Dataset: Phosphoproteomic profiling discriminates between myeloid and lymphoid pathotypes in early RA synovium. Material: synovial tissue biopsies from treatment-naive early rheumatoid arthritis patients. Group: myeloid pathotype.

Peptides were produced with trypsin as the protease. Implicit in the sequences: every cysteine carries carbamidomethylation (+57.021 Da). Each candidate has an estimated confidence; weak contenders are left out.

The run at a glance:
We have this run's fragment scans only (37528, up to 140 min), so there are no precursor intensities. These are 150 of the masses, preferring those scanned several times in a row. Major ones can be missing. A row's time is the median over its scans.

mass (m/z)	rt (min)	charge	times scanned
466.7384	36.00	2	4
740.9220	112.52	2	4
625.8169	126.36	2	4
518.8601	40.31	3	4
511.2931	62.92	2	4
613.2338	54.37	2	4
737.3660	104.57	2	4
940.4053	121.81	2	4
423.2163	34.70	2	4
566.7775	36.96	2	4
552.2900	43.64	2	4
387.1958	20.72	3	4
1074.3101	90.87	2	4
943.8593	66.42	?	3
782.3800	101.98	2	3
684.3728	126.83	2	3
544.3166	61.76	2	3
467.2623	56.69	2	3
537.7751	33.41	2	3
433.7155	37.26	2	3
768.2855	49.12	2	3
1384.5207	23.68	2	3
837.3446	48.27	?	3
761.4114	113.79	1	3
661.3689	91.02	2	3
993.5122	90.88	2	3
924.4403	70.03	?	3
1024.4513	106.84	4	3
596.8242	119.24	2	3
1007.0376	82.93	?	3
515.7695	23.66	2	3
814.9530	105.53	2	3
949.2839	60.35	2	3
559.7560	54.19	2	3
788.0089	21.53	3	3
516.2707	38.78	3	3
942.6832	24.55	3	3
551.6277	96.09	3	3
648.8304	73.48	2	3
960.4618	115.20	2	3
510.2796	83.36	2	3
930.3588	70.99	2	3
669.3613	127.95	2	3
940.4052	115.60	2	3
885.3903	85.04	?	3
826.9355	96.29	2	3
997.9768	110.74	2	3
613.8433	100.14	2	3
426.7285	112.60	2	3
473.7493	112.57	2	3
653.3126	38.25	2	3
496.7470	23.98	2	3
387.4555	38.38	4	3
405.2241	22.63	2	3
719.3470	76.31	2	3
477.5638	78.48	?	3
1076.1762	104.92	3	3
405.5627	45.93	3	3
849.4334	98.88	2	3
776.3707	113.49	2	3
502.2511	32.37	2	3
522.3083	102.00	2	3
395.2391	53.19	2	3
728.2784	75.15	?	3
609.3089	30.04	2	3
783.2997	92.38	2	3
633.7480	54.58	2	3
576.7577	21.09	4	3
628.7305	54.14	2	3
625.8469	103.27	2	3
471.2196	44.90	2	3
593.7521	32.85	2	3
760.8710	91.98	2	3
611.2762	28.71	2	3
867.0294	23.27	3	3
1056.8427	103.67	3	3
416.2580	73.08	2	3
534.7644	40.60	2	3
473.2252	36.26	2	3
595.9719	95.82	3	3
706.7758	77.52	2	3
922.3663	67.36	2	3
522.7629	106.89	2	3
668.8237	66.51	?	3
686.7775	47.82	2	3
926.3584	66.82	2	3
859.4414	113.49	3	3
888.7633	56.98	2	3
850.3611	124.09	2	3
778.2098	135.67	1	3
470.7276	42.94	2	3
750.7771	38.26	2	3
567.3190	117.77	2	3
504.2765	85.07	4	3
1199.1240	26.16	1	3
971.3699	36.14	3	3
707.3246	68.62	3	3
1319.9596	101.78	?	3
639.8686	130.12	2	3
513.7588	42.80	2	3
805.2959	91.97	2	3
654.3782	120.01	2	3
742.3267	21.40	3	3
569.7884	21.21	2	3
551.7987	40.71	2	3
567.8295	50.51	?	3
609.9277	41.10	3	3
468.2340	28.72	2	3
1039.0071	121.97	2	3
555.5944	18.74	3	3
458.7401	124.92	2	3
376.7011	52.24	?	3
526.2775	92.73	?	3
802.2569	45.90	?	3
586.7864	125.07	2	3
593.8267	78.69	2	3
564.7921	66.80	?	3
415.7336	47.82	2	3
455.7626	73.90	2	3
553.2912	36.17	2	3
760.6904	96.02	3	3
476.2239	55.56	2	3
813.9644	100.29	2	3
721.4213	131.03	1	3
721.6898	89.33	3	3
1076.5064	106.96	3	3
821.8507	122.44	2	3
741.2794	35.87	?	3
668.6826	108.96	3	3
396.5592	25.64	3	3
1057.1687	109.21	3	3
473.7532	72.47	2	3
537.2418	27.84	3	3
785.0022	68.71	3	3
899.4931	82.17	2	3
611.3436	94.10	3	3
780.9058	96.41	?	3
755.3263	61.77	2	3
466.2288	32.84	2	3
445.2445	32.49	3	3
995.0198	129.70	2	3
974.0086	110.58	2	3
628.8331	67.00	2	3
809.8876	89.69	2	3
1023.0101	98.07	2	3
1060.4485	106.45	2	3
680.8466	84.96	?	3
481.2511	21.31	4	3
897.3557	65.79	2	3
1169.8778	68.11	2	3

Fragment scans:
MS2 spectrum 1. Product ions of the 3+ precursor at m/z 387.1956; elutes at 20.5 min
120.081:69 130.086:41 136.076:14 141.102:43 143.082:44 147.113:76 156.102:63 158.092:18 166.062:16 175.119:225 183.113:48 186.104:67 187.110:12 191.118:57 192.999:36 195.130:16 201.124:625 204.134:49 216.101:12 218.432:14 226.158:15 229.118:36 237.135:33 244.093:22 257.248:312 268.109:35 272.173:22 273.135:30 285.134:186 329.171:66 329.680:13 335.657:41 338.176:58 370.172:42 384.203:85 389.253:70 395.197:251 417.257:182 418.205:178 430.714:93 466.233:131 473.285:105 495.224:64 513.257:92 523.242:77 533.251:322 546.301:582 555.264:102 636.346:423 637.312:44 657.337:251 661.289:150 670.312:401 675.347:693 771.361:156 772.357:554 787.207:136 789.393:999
Shortlist:
1) DIAANEENRK: confident
Source protein: Adapter SH3BGRL (SH3BGRL, O75368)
Peak identities: y1-NH3 (130.086) | internal AA (143.082) | y1 (147.113) | a2 (201.124) | b2 (229.118) | internal NE (244.093) | y5-H2O(2+) (329.171) | y5(2+) (338.176) | y6(2+) (395.197) | y3 (417.257) | y7(2+) (430.714) | y8(2+) (466.233) | y4 (546.301) | y5-H2O (657.337) | y5 (675.347) | y6-NH3 (772.357) | y6 (789.393)

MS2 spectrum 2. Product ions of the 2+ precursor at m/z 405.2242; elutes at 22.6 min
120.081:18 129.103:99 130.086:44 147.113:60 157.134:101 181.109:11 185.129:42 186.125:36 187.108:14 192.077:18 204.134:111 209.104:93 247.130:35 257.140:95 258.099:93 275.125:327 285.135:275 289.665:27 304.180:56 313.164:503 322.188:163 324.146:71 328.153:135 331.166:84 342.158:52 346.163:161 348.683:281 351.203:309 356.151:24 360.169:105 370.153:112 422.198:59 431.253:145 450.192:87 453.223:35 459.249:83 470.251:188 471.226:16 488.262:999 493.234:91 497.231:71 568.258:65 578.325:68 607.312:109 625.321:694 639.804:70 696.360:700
Shortlist:
1) LAHHFGK: confident
Source protein: Hemoglobin subunit beta (HBB, P68871) (or a close relative)
Peak identities: imm. F (120.081) | y1-H2O (129.103) | y1-NH3 (130.086) | y1 (147.113) | a2 (157.134) | internal AH-CO (181.109) | b2 (185.129) | y2-H2O (186.125) | y2-NH3 (187.108) | y2 (204.134) | internal AH (209.104) | internal HH-CO (247.130) | internal HF-CO (257.140) | internal HH (275.125) | internal HF (285.135) | b3-H2O (304.180) | y5(2+) (313.164) | b3 (322.188) | internal HFG (342.158) | internal AHH (346.163) | y6(2+) (348.683) | y3 (351.203) | a4 (431.253) | b4 (459.249) | y4-H2O (470.251) | y4 (488.262) | internal AHHF (493.234) | y5 (625.321) | y6 (696.360)

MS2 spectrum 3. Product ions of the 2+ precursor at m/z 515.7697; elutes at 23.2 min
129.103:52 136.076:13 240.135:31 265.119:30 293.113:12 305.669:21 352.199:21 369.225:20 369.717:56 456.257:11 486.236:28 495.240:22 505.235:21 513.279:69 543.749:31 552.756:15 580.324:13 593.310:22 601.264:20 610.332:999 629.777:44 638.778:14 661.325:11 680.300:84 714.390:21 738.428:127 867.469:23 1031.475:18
Shortlist:
1) YEKPGSPPR: confident
Source protein: Fibronectin (FN1, P02751)
Peak identities: imm. Y (136.076) | a2 (265.119) | b2 (293.113) | y6(2+) (305.669) | y3-NH3 (352.199) | y3 (369.225) | y7(2+) (369.717) | y4 (456.257) | y5 (513.279) | y6-NH3 (593.310) | y6 (610.332) | y7 (738.428) | y8 (867.469)

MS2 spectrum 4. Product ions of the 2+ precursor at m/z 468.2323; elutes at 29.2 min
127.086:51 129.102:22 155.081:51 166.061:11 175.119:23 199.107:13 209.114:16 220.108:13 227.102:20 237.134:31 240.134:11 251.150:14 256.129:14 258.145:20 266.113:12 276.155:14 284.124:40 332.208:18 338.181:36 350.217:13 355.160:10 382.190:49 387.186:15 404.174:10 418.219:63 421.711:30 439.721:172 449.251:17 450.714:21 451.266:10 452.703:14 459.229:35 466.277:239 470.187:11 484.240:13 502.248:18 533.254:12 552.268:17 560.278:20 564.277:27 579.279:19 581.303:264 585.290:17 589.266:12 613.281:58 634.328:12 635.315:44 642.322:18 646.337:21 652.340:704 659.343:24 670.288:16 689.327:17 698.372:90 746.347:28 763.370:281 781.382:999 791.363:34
Shortlist:
1) GPEADKYR: confident
Source protein: Fibrinogen gamma chain (FGG, P02679)
Peak identities: a2 (127.086) | b2 (155.081) | y1 (175.119) | internal PE-CO (199.107) | internal PE (227.102) | a3 (256.129) | b3-H2O (266.113) | b3 (284.124) | y2 (338.181) | b4 (355.160) | y6-H2O(2+) (382.190) | y7(2+) (439.721) | y3-NH3 (449.251) | precursor-H2O(2+) (459.229) | y3 (466.277) | b5 (470.187) | y4-NH3 (564.277) | y4 (581.303) | y5-H2O (634.328) | y5-NH3 (635.315) | y5 (652.340) | y6-H2O (763.370) | y6 (781.382)

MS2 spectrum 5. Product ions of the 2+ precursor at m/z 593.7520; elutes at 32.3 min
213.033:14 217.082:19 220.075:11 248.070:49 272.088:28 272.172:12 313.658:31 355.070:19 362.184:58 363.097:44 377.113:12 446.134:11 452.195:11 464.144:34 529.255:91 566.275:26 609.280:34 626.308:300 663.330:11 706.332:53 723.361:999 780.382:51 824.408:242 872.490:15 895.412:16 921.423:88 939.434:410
Shortlist:
1) SCDTPPPCPR: confident
Source protein: Immunoglobulin heavy constant gamma 3 (IGHG3, P01860)
Peak identities: internal DT (217.082) | a2 (220.075) | b2 (248.070) | y2 (272.172) | y5(2+) (313.658) | y6(2+) (362.184) | b3 (363.097) | internal CDT (377.113) | b4-H2O (446.134) | internal PPPC (452.195) | b4 (464.144) | y4 (529.255) | y5-NH3 (609.280) | y5 (626.308) | y6-NH3 (706.332) | y6 (723.361) | y7 (824.408) | y8-H2O (921.423) | y8 (939.434)

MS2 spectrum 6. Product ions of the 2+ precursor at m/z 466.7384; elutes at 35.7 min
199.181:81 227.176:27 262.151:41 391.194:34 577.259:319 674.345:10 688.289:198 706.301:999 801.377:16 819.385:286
Shortlist:
1) LLEGEESR: confident
Source protein: Vimentin (VIM, P08670) (or a close relative)
Peak identities: a2 (199.181) | b2 (227.176) | y2 (262.151) | y3 (391.194) | y5 (577.259) | y6-H2O (688.289) | y6 (706.301) | y7-H2O (801.377) | y7 (819.385)

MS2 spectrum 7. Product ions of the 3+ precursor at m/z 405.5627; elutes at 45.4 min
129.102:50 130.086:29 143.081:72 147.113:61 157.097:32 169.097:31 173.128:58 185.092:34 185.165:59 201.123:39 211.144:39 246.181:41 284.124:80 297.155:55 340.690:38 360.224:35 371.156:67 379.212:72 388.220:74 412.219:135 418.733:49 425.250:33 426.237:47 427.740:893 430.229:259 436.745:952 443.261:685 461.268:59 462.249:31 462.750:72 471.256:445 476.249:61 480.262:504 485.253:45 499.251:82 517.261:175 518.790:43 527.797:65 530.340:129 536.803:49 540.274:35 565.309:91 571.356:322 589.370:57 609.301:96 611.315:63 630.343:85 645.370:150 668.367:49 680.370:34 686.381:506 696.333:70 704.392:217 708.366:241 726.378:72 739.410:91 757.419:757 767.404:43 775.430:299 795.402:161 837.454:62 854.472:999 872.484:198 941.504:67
Shortlist:
1) [+43.0058]-VLSPADKTNVK: fairly confident
Source protein: Hemoglobin subunit alpha (HBA1, P69905) (or a close relative)
Peak identities: y1-H2O (129.102) | y1-NH3 (130.086) | b1 (143.081) | y1 (147.113) | internal SP-CO (157.097) | internal PA (169.097) | internal LS-CO (173.128) | internal SP (185.092) | internal LS (201.123) | y2 (246.181) | internal PAD (284.124) | y3 (360.224) | internal SPAD (371.156) | y7-H2O(2+) (379.212) | y7(2+) (388.220) | internal PADK (412.219) | y8-H2O(2+) (427.740) | y8(2+) (436.745) | y4-H2O (443.261) | y4 (461.268) | y9-H2O(2+) (471.256) | b9-H2O(2+) (476.249) | y9(2+) (480.262) | b9(2+) (485.253) | y10-H2O(2+) (527.797) | y10(2+) (536.803) | y5-H2O (571.356) | y5 (589.370) | y6-H2O (686.381) | y6 (704.392) | y7-H2O (757.419) | y7 (775.430) | b8-H2O (837.454) | y8-H2O (854.472) | y8 (872.484) | y9-H2O (941.504)

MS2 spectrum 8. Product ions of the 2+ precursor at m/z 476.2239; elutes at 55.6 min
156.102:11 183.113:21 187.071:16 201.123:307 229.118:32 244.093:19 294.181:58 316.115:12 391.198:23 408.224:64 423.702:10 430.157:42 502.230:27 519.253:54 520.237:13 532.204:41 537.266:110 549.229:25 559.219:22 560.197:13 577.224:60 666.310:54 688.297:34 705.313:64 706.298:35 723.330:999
Shortlist:
1) DLGEENFK: confident
Source protein: Albumin (ALB, P02768)
Peak identities: internal GE (187.071) | a2 (201.123) | b2 (229.118) | internal EN (244.093) | y2 (294.181) | internal GEE (316.115) | y3-NH3 (391.198) | y3 (408.224) | internal GEEN (430.157) | y4-H2O (519.253) | y4-NH3 (520.237) | y4 (537.266) | y5 (666.310) | y6-H2O (705.313) | y6-NH3 (706.298) | y6 (723.330)

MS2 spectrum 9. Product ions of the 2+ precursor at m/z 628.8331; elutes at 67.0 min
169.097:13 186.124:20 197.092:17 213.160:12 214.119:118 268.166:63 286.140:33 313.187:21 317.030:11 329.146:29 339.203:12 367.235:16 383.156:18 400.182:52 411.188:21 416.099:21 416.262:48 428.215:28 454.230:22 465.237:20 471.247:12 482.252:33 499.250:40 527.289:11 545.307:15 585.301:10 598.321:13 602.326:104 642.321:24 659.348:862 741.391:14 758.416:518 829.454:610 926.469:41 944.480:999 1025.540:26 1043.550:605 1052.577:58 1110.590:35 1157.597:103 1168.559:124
Shortlist:
1) VNVDAVGGEALGR: confident
Source protein: Hemoglobin subunit delta (HBD, P02042) (or a close relative)
Peak identities: a2 (186.124) | b2-NH3 (197.092) | b2 (214.119) | internal VDA (286.140) | b3 (313.187) | internal NVD (329.146) | internal NVDA (400.182) | b4-NH3 (411.188) | y4 (416.262) | b4 (428.215) | b5 (499.250) | y5-H2O (527.289) | y5 (545.307) | y6-NH3 (585.301) | b6 (598.321) | y6 (602.326) | y7-NH3 (642.321) | y7 (659.348) | y8-NH3 (741.391) | y8 (758.416) | y9 (829.454) | y10-H2O (926.469) | y10 (944.480) | y11 (1043.550) | y12 (1157.597)

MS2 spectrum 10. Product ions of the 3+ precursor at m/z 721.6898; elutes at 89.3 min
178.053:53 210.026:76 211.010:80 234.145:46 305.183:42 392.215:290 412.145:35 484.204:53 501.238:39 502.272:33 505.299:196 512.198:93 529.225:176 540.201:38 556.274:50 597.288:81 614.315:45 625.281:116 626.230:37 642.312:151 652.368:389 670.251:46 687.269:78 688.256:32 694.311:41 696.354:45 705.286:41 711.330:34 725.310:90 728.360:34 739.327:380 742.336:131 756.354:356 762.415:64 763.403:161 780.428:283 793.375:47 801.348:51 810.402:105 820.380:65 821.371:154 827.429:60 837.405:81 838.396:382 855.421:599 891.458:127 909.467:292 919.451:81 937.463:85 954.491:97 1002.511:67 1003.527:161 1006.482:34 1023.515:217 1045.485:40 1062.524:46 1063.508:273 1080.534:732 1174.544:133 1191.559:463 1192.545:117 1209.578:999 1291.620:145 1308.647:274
Shortlist:
1) LGEDNINVVEGNEQFISASK: confident
Source protein: Serine protease 1 (PRSS1, P00760, Bos taurus), a common contaminant
Peak identities: y2 (234.145) | y3 (305.183) | y4 (392.215) | y5 (505.299) | b5-NH3 (512.198) | b5 (529.225) | a6 (614.315) | b6-NH3 (625.281) | b6 (642.312) | y6 (652.368) | a7 (728.360) | b7-NH3 (739.327) | b7 (756.354) | y7-H2O (762.415) | y7-NH3 (763.403) | y7 (780.428) | a8 (827.429) | b8-H2O (837.405) | b8-NH3 (838.396) | b8 (855.421) | y8-H2O (891.458) | y8 (909.467) | b9-NH3 (937.463) | b9 (954.491) | y9-NH3 (1006.482) | y9 (1023.515) | y10-H2O (1062.524) | y10-NH3 (1063.508) | y10 (1080.534) | y11-H2O (1191.559) | y11-NH3 (1192.545) | y11 (1209.578) | y12-NH3 (1291.620) | y12 (1308.647)

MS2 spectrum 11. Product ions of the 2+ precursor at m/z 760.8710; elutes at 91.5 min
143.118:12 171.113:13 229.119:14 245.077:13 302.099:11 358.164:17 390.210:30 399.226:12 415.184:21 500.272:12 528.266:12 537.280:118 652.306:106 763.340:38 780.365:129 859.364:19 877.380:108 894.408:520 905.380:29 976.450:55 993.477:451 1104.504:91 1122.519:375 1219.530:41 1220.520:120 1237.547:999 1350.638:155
Shortlist:
1) GLIDEVNQDFTNR: confident
Source protein: Fibrinogen alpha chain (FGA, P02671)
Peak identities: a2 (143.118) | b2 (171.113) | internal ID (229.119) | internal DE (245.077) | internal IDE (358.164) | y3 (390.210) | b4 (399.226) | a5 (500.272) | b5 (528.266) | y4 (537.280) | y5 (652.306) | y6-NH3 (763.340) | y6 (780.365) | y7-NH3 (877.380) | y7 (894.408) | y8-NH3 (976.450) | y8 (993.477) | y9-H2O (1104.504) | y9 (1122.519) | y10-H2O (1219.530) | y10-NH3 (1220.520) | y10 (1237.547) | y11 (1350.638)

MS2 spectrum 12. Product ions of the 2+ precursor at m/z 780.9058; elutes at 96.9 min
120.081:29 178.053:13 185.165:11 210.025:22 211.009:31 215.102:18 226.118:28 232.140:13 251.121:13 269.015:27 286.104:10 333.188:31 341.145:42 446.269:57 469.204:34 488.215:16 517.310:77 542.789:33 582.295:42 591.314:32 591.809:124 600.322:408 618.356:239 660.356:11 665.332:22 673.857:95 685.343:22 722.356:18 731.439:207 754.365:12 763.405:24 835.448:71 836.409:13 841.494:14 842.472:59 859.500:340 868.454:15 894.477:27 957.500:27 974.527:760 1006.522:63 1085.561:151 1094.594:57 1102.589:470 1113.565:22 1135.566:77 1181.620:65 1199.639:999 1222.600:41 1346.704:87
Shortlist:
1) VDFPQDQLTALTGR: confident
Source protein: Malate dehydrogenase, mitochondrial (MDH2, P40926)
Peak identities: imm. F (120.081) | b2 (215.102) | internal PQ (226.118) | y2 (232.140) | y3 (333.188) | internal PQD (341.145) | y4 (446.269) | internal PQDQ (469.204) | internal DFPQ (488.215) | y5 (517.310) | y10-H2O(2+) (542.789) | y11-H2O(2+) (591.314) | y11-NH3(2+) (591.809) | y11(2+) (600.322) | y6 (618.356) | y12(2+) (673.857) | y7 (731.439) | y8-H2O (841.494) | y8-NH3 (842.472) | y8 (859.500) | y9-NH3 (957.500) | y9 (974.527) | y10-NH3 (1085.561) | y10 (1102.589) | y11-H2O (1181.620) | y11 (1199.639) | y12 (1346.704)

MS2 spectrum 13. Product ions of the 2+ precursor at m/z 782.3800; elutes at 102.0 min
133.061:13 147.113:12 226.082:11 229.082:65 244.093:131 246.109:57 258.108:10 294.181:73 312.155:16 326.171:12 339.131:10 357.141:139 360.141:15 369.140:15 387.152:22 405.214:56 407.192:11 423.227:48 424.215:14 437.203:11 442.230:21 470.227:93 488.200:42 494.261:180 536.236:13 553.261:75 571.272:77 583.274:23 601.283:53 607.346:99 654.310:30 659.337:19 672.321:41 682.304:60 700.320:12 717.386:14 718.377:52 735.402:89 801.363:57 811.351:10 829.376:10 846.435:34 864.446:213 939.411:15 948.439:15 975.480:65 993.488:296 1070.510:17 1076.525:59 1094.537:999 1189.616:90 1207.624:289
Shortlist:
1) [+42.0106]-ADQLTEEQIAEFK: confident
Source protein: Calmodulin-1 (CALM1, P0DP23)
Peak identities: y1 (147.113) | b2 (229.082) | internal DQ (244.093) | internal EQ (258.108) | y2 (294.181) | b3-H2O (339.131) | b3 (357.141) | internal TEE (360.141) | internal EEQ-H2O (369.140) | internal EEQ (387.152) | y3-H2O (405.214) | y3 (423.227) | y7-NH3(2+) (424.215) | a4 (442.230) | b4 (470.227) | internal TEEQ (488.200) | y4 (494.261) | b5-H2O (553.261) | b5 (571.272) | y5 (607.346) | y11-H2O(2+) (659.337) | a6 (672.321) | b6-H2O (682.304) | b6 (700.320) | y6-NH3 (718.377) | y6 (735.402) | b7-H2O (811.351) | y7-H2O (846.435) | y7 (864.446) | b8-H2O (939.411) | y8-H2O (975.480) | y8 (993.488) | b9 (1070.510) | y9-H2O (1076.525) | y9 (1094.537) | y10-H2O (1189.616) | y10 (1207.624)

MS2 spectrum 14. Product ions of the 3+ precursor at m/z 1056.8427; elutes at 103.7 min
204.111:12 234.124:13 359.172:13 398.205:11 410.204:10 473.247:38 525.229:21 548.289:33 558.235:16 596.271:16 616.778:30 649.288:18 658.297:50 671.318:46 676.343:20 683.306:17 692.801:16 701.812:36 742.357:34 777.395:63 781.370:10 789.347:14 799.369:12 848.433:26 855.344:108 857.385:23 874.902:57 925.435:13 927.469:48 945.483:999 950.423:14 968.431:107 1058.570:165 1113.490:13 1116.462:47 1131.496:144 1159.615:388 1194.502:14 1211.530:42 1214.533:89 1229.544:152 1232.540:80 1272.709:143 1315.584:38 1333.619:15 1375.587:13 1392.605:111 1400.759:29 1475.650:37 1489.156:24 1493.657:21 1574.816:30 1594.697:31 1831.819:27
Shortlist:
1) NFPPSQDASGDLYTTSSQLTLPATQCLAGK: confident
Source protein: Immunoglobulin heavy constant alpha 1 (IGHA1, P01876)
Peak identities: a2 (234.124) | b3 (359.172) | internal PATQ (398.205) | internal PPSQ (410.204) | y9(2+) (473.247) | internal PPSQD (525.229) | y5 (548.289) | internal PATQC (558.235) | internal PPSQDA (596.271) | b6 (671.318) | y6 (676.343) | y7 (777.395) | y8 (848.433) | b8 (857.385) | y9-H2O (927.469) | y9 (945.483) | y10 (1058.570) | b11 (1116.462) | y11 (1159.615) | b12-H2O (1211.530) | b12 (1229.544) | y12 (1272.709) | b13-NH3 (1375.587) | b13 (1392.605) | y13 (1400.759) | b14-H2O (1475.650) | b14 (1493.657) | y15 (1574.816) | b15 (1594.697)

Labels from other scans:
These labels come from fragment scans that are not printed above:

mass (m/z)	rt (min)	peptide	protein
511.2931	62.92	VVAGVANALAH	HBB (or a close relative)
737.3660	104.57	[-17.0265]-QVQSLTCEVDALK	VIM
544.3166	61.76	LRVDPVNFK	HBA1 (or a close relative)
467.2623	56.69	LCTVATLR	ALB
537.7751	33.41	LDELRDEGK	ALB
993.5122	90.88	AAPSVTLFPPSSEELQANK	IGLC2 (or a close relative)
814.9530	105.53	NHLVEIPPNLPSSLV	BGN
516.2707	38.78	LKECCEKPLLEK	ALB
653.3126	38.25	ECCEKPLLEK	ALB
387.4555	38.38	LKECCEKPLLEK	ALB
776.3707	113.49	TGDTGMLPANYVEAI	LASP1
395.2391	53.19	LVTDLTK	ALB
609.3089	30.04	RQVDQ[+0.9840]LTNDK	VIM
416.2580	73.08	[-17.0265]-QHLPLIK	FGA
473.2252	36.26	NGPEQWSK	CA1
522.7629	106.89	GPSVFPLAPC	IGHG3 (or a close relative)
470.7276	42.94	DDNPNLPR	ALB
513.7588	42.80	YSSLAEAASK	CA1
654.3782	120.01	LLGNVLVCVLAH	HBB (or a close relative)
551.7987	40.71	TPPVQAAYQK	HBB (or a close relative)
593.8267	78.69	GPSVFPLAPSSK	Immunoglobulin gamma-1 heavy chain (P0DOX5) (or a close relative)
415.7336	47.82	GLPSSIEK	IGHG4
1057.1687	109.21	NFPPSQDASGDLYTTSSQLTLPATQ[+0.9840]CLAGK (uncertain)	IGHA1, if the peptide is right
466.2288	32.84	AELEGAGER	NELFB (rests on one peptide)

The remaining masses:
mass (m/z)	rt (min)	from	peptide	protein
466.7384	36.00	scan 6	LLEGEESR	VIM (or a close relative)
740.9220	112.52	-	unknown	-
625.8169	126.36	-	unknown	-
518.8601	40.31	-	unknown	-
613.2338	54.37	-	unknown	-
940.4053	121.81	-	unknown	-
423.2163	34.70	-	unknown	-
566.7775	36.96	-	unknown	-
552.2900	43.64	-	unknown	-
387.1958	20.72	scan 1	DIAANEENRK	SH3BGRL
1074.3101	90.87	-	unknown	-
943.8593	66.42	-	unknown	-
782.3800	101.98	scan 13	[+42.0106]-ADQLTEEQIAEFK	CALM1
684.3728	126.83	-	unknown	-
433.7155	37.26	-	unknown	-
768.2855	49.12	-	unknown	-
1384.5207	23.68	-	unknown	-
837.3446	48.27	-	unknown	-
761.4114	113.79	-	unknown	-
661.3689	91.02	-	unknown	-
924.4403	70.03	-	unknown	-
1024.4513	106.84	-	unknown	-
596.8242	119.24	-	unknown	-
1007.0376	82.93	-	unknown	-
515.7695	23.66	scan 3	YEKPGSPPR	FN1
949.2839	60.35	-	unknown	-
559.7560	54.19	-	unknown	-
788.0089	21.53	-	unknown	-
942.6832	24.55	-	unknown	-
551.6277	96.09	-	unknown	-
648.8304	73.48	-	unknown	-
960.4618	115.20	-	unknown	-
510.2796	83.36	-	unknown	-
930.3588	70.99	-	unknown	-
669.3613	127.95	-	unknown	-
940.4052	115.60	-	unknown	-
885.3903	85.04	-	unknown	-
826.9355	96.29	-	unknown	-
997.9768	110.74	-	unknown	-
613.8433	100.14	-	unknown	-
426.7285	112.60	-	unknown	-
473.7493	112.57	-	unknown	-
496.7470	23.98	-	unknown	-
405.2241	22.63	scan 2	LAHHFGK	HBB (or a close relative)
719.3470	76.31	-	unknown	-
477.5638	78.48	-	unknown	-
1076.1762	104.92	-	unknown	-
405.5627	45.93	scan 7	[+43.0058]-VLSPADKTNVK	HBA1 (or a close relative)
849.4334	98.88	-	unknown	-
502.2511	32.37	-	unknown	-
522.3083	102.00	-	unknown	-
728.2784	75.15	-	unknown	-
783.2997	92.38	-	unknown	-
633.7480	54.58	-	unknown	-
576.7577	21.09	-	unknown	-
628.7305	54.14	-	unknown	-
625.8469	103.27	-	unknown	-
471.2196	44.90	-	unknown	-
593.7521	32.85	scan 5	SCDTPPPCPR	IGHG3
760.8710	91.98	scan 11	GLIDEVNQDFTNR	FGA
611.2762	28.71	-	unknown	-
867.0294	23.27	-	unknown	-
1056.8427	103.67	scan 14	NFPPSQDASGDLYTTSSQLTLPATQCLAGK	IGHA1
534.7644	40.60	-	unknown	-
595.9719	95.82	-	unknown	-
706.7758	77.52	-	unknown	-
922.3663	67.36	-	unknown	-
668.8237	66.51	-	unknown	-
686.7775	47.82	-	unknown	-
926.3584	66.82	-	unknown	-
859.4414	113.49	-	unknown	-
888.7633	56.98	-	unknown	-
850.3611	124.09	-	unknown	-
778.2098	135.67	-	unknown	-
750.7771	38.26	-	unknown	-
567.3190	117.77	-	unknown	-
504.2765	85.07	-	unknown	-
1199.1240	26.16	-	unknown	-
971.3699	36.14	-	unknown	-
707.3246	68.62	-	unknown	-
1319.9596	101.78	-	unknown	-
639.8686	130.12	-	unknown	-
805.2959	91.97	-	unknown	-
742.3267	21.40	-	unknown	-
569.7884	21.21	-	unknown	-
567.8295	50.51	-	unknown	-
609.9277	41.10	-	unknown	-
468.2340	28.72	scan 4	GPEADKYR	FGG
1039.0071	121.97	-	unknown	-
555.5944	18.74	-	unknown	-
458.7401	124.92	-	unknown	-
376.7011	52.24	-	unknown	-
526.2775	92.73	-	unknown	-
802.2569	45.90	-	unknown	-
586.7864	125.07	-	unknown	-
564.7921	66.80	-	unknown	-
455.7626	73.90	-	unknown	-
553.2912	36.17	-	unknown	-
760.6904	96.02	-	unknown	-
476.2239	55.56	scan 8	DLGEENFK	ALB
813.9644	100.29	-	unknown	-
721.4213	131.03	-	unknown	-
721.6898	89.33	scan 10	LGEDNINVVEGNEQFISASK	PRSS1 of Bos taurus, a contaminant
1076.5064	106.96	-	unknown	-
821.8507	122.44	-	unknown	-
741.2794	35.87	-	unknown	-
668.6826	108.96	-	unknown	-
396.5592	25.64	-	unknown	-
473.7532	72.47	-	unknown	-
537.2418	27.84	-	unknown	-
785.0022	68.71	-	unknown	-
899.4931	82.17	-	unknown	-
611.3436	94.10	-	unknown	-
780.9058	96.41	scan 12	VDFPQDQLTALTGR	MDH2
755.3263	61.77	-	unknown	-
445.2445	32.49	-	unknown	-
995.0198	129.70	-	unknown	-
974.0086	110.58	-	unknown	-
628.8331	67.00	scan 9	VNVDAVGGEALGR	HBD (or a close relative)
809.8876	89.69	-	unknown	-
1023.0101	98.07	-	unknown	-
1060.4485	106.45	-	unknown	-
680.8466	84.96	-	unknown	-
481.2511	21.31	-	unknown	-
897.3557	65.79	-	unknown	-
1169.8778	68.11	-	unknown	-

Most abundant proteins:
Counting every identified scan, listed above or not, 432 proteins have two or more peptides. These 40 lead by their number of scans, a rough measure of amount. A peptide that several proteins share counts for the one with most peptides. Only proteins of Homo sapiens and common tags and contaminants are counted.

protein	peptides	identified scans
Hemoglobin subunit beta (HBB, P68871)	49	729
Hemoglobin subunit alpha (HBA1, P69905)	64	519
Albumin (ALB, P02768)	86	425
Vimentin (VIM, P08670)	40	130
Neuroblast differentiation-associated protein AHNAK (AHNAK, Q09666)	107	124
Collagen alpha-3(VI) chain (COL6A3, P12111)	63	116
Fibrinogen alpha chain (FGA, P02671)	38	112
Tenascin-X (TNXB, P22105)	72	103
Prelamin-A/C (LMNA, P02545)	41	78
Talin-1 (TLN1, Q9Y490)	58	77
Filamin-A (FLNA, P21333)	53	73
Actin, cytoplasmic 1 (ACTB, P60709)	22	71
Alpha-1-antitrypsin (SERPINA1, P01009)	23	66
Immunoglobulin kappa light chain (P0DOX7) (or a close relative)	14	62
Decorin (DCN, P07585)	22	59
Haptoglobin (HP, P00738)	22	58
Immunoglobulin gamma-1 heavy chain (P0DOX5) (or a close relative)	15	56
Serotransferrin (TF, P02787)	29	55
Fibrinogen gamma chain (FGG, P02679)	26	54
Apolipoprotein A-I (APOA1, P02647)	23	54
Carbonic anhydrase 1 (CA1, P00915)	16	54
Fibronectin (FN1, P02751)	36	52
Ankyrin-1 (ANK1, P16157)	37	51
Myosin-9 (MYH9, P35579)	46	50
Spectrin alpha chain, erythrocytic 1 (SPTA1, P02549)	39	49
Serine protease 1 (PRSS1, P00760, Bos taurus), a common contaminant	21	49
Prolargin (PRELP, P51888)	20	49
Immunoglobulin heavy constant mu (IGHM, P01871)	16	49
Collagen alpha-1(VI) chain (COL6A1, P12109)	27	45
Hemoglobin subunit delta (HBD, P02042)	7	45
Fibrinogen beta chain (FGB, P02675)	24	44
Complement C3 (C3, P01024)	29	42
Spectrin beta chain, erythrocytic (SPTB, P11277)	28	35
Lumican (LUM, P51884)	14	35
Immunoglobulin heavy constant gamma 2 (IGHG2, P01859) (or a close relative)	3	34
Asporin (ASPN, Q9BXN1)	14	32
Alpha-2-macroglobulin (A2M, P01023)	25	31
Tenascin (TNC, P24821)	24	31
Collagen alpha-1(III) chain (COL3A1, P02461)	22	31
Cartilage oligomeric matrix protein (COMP, P49747)	19	31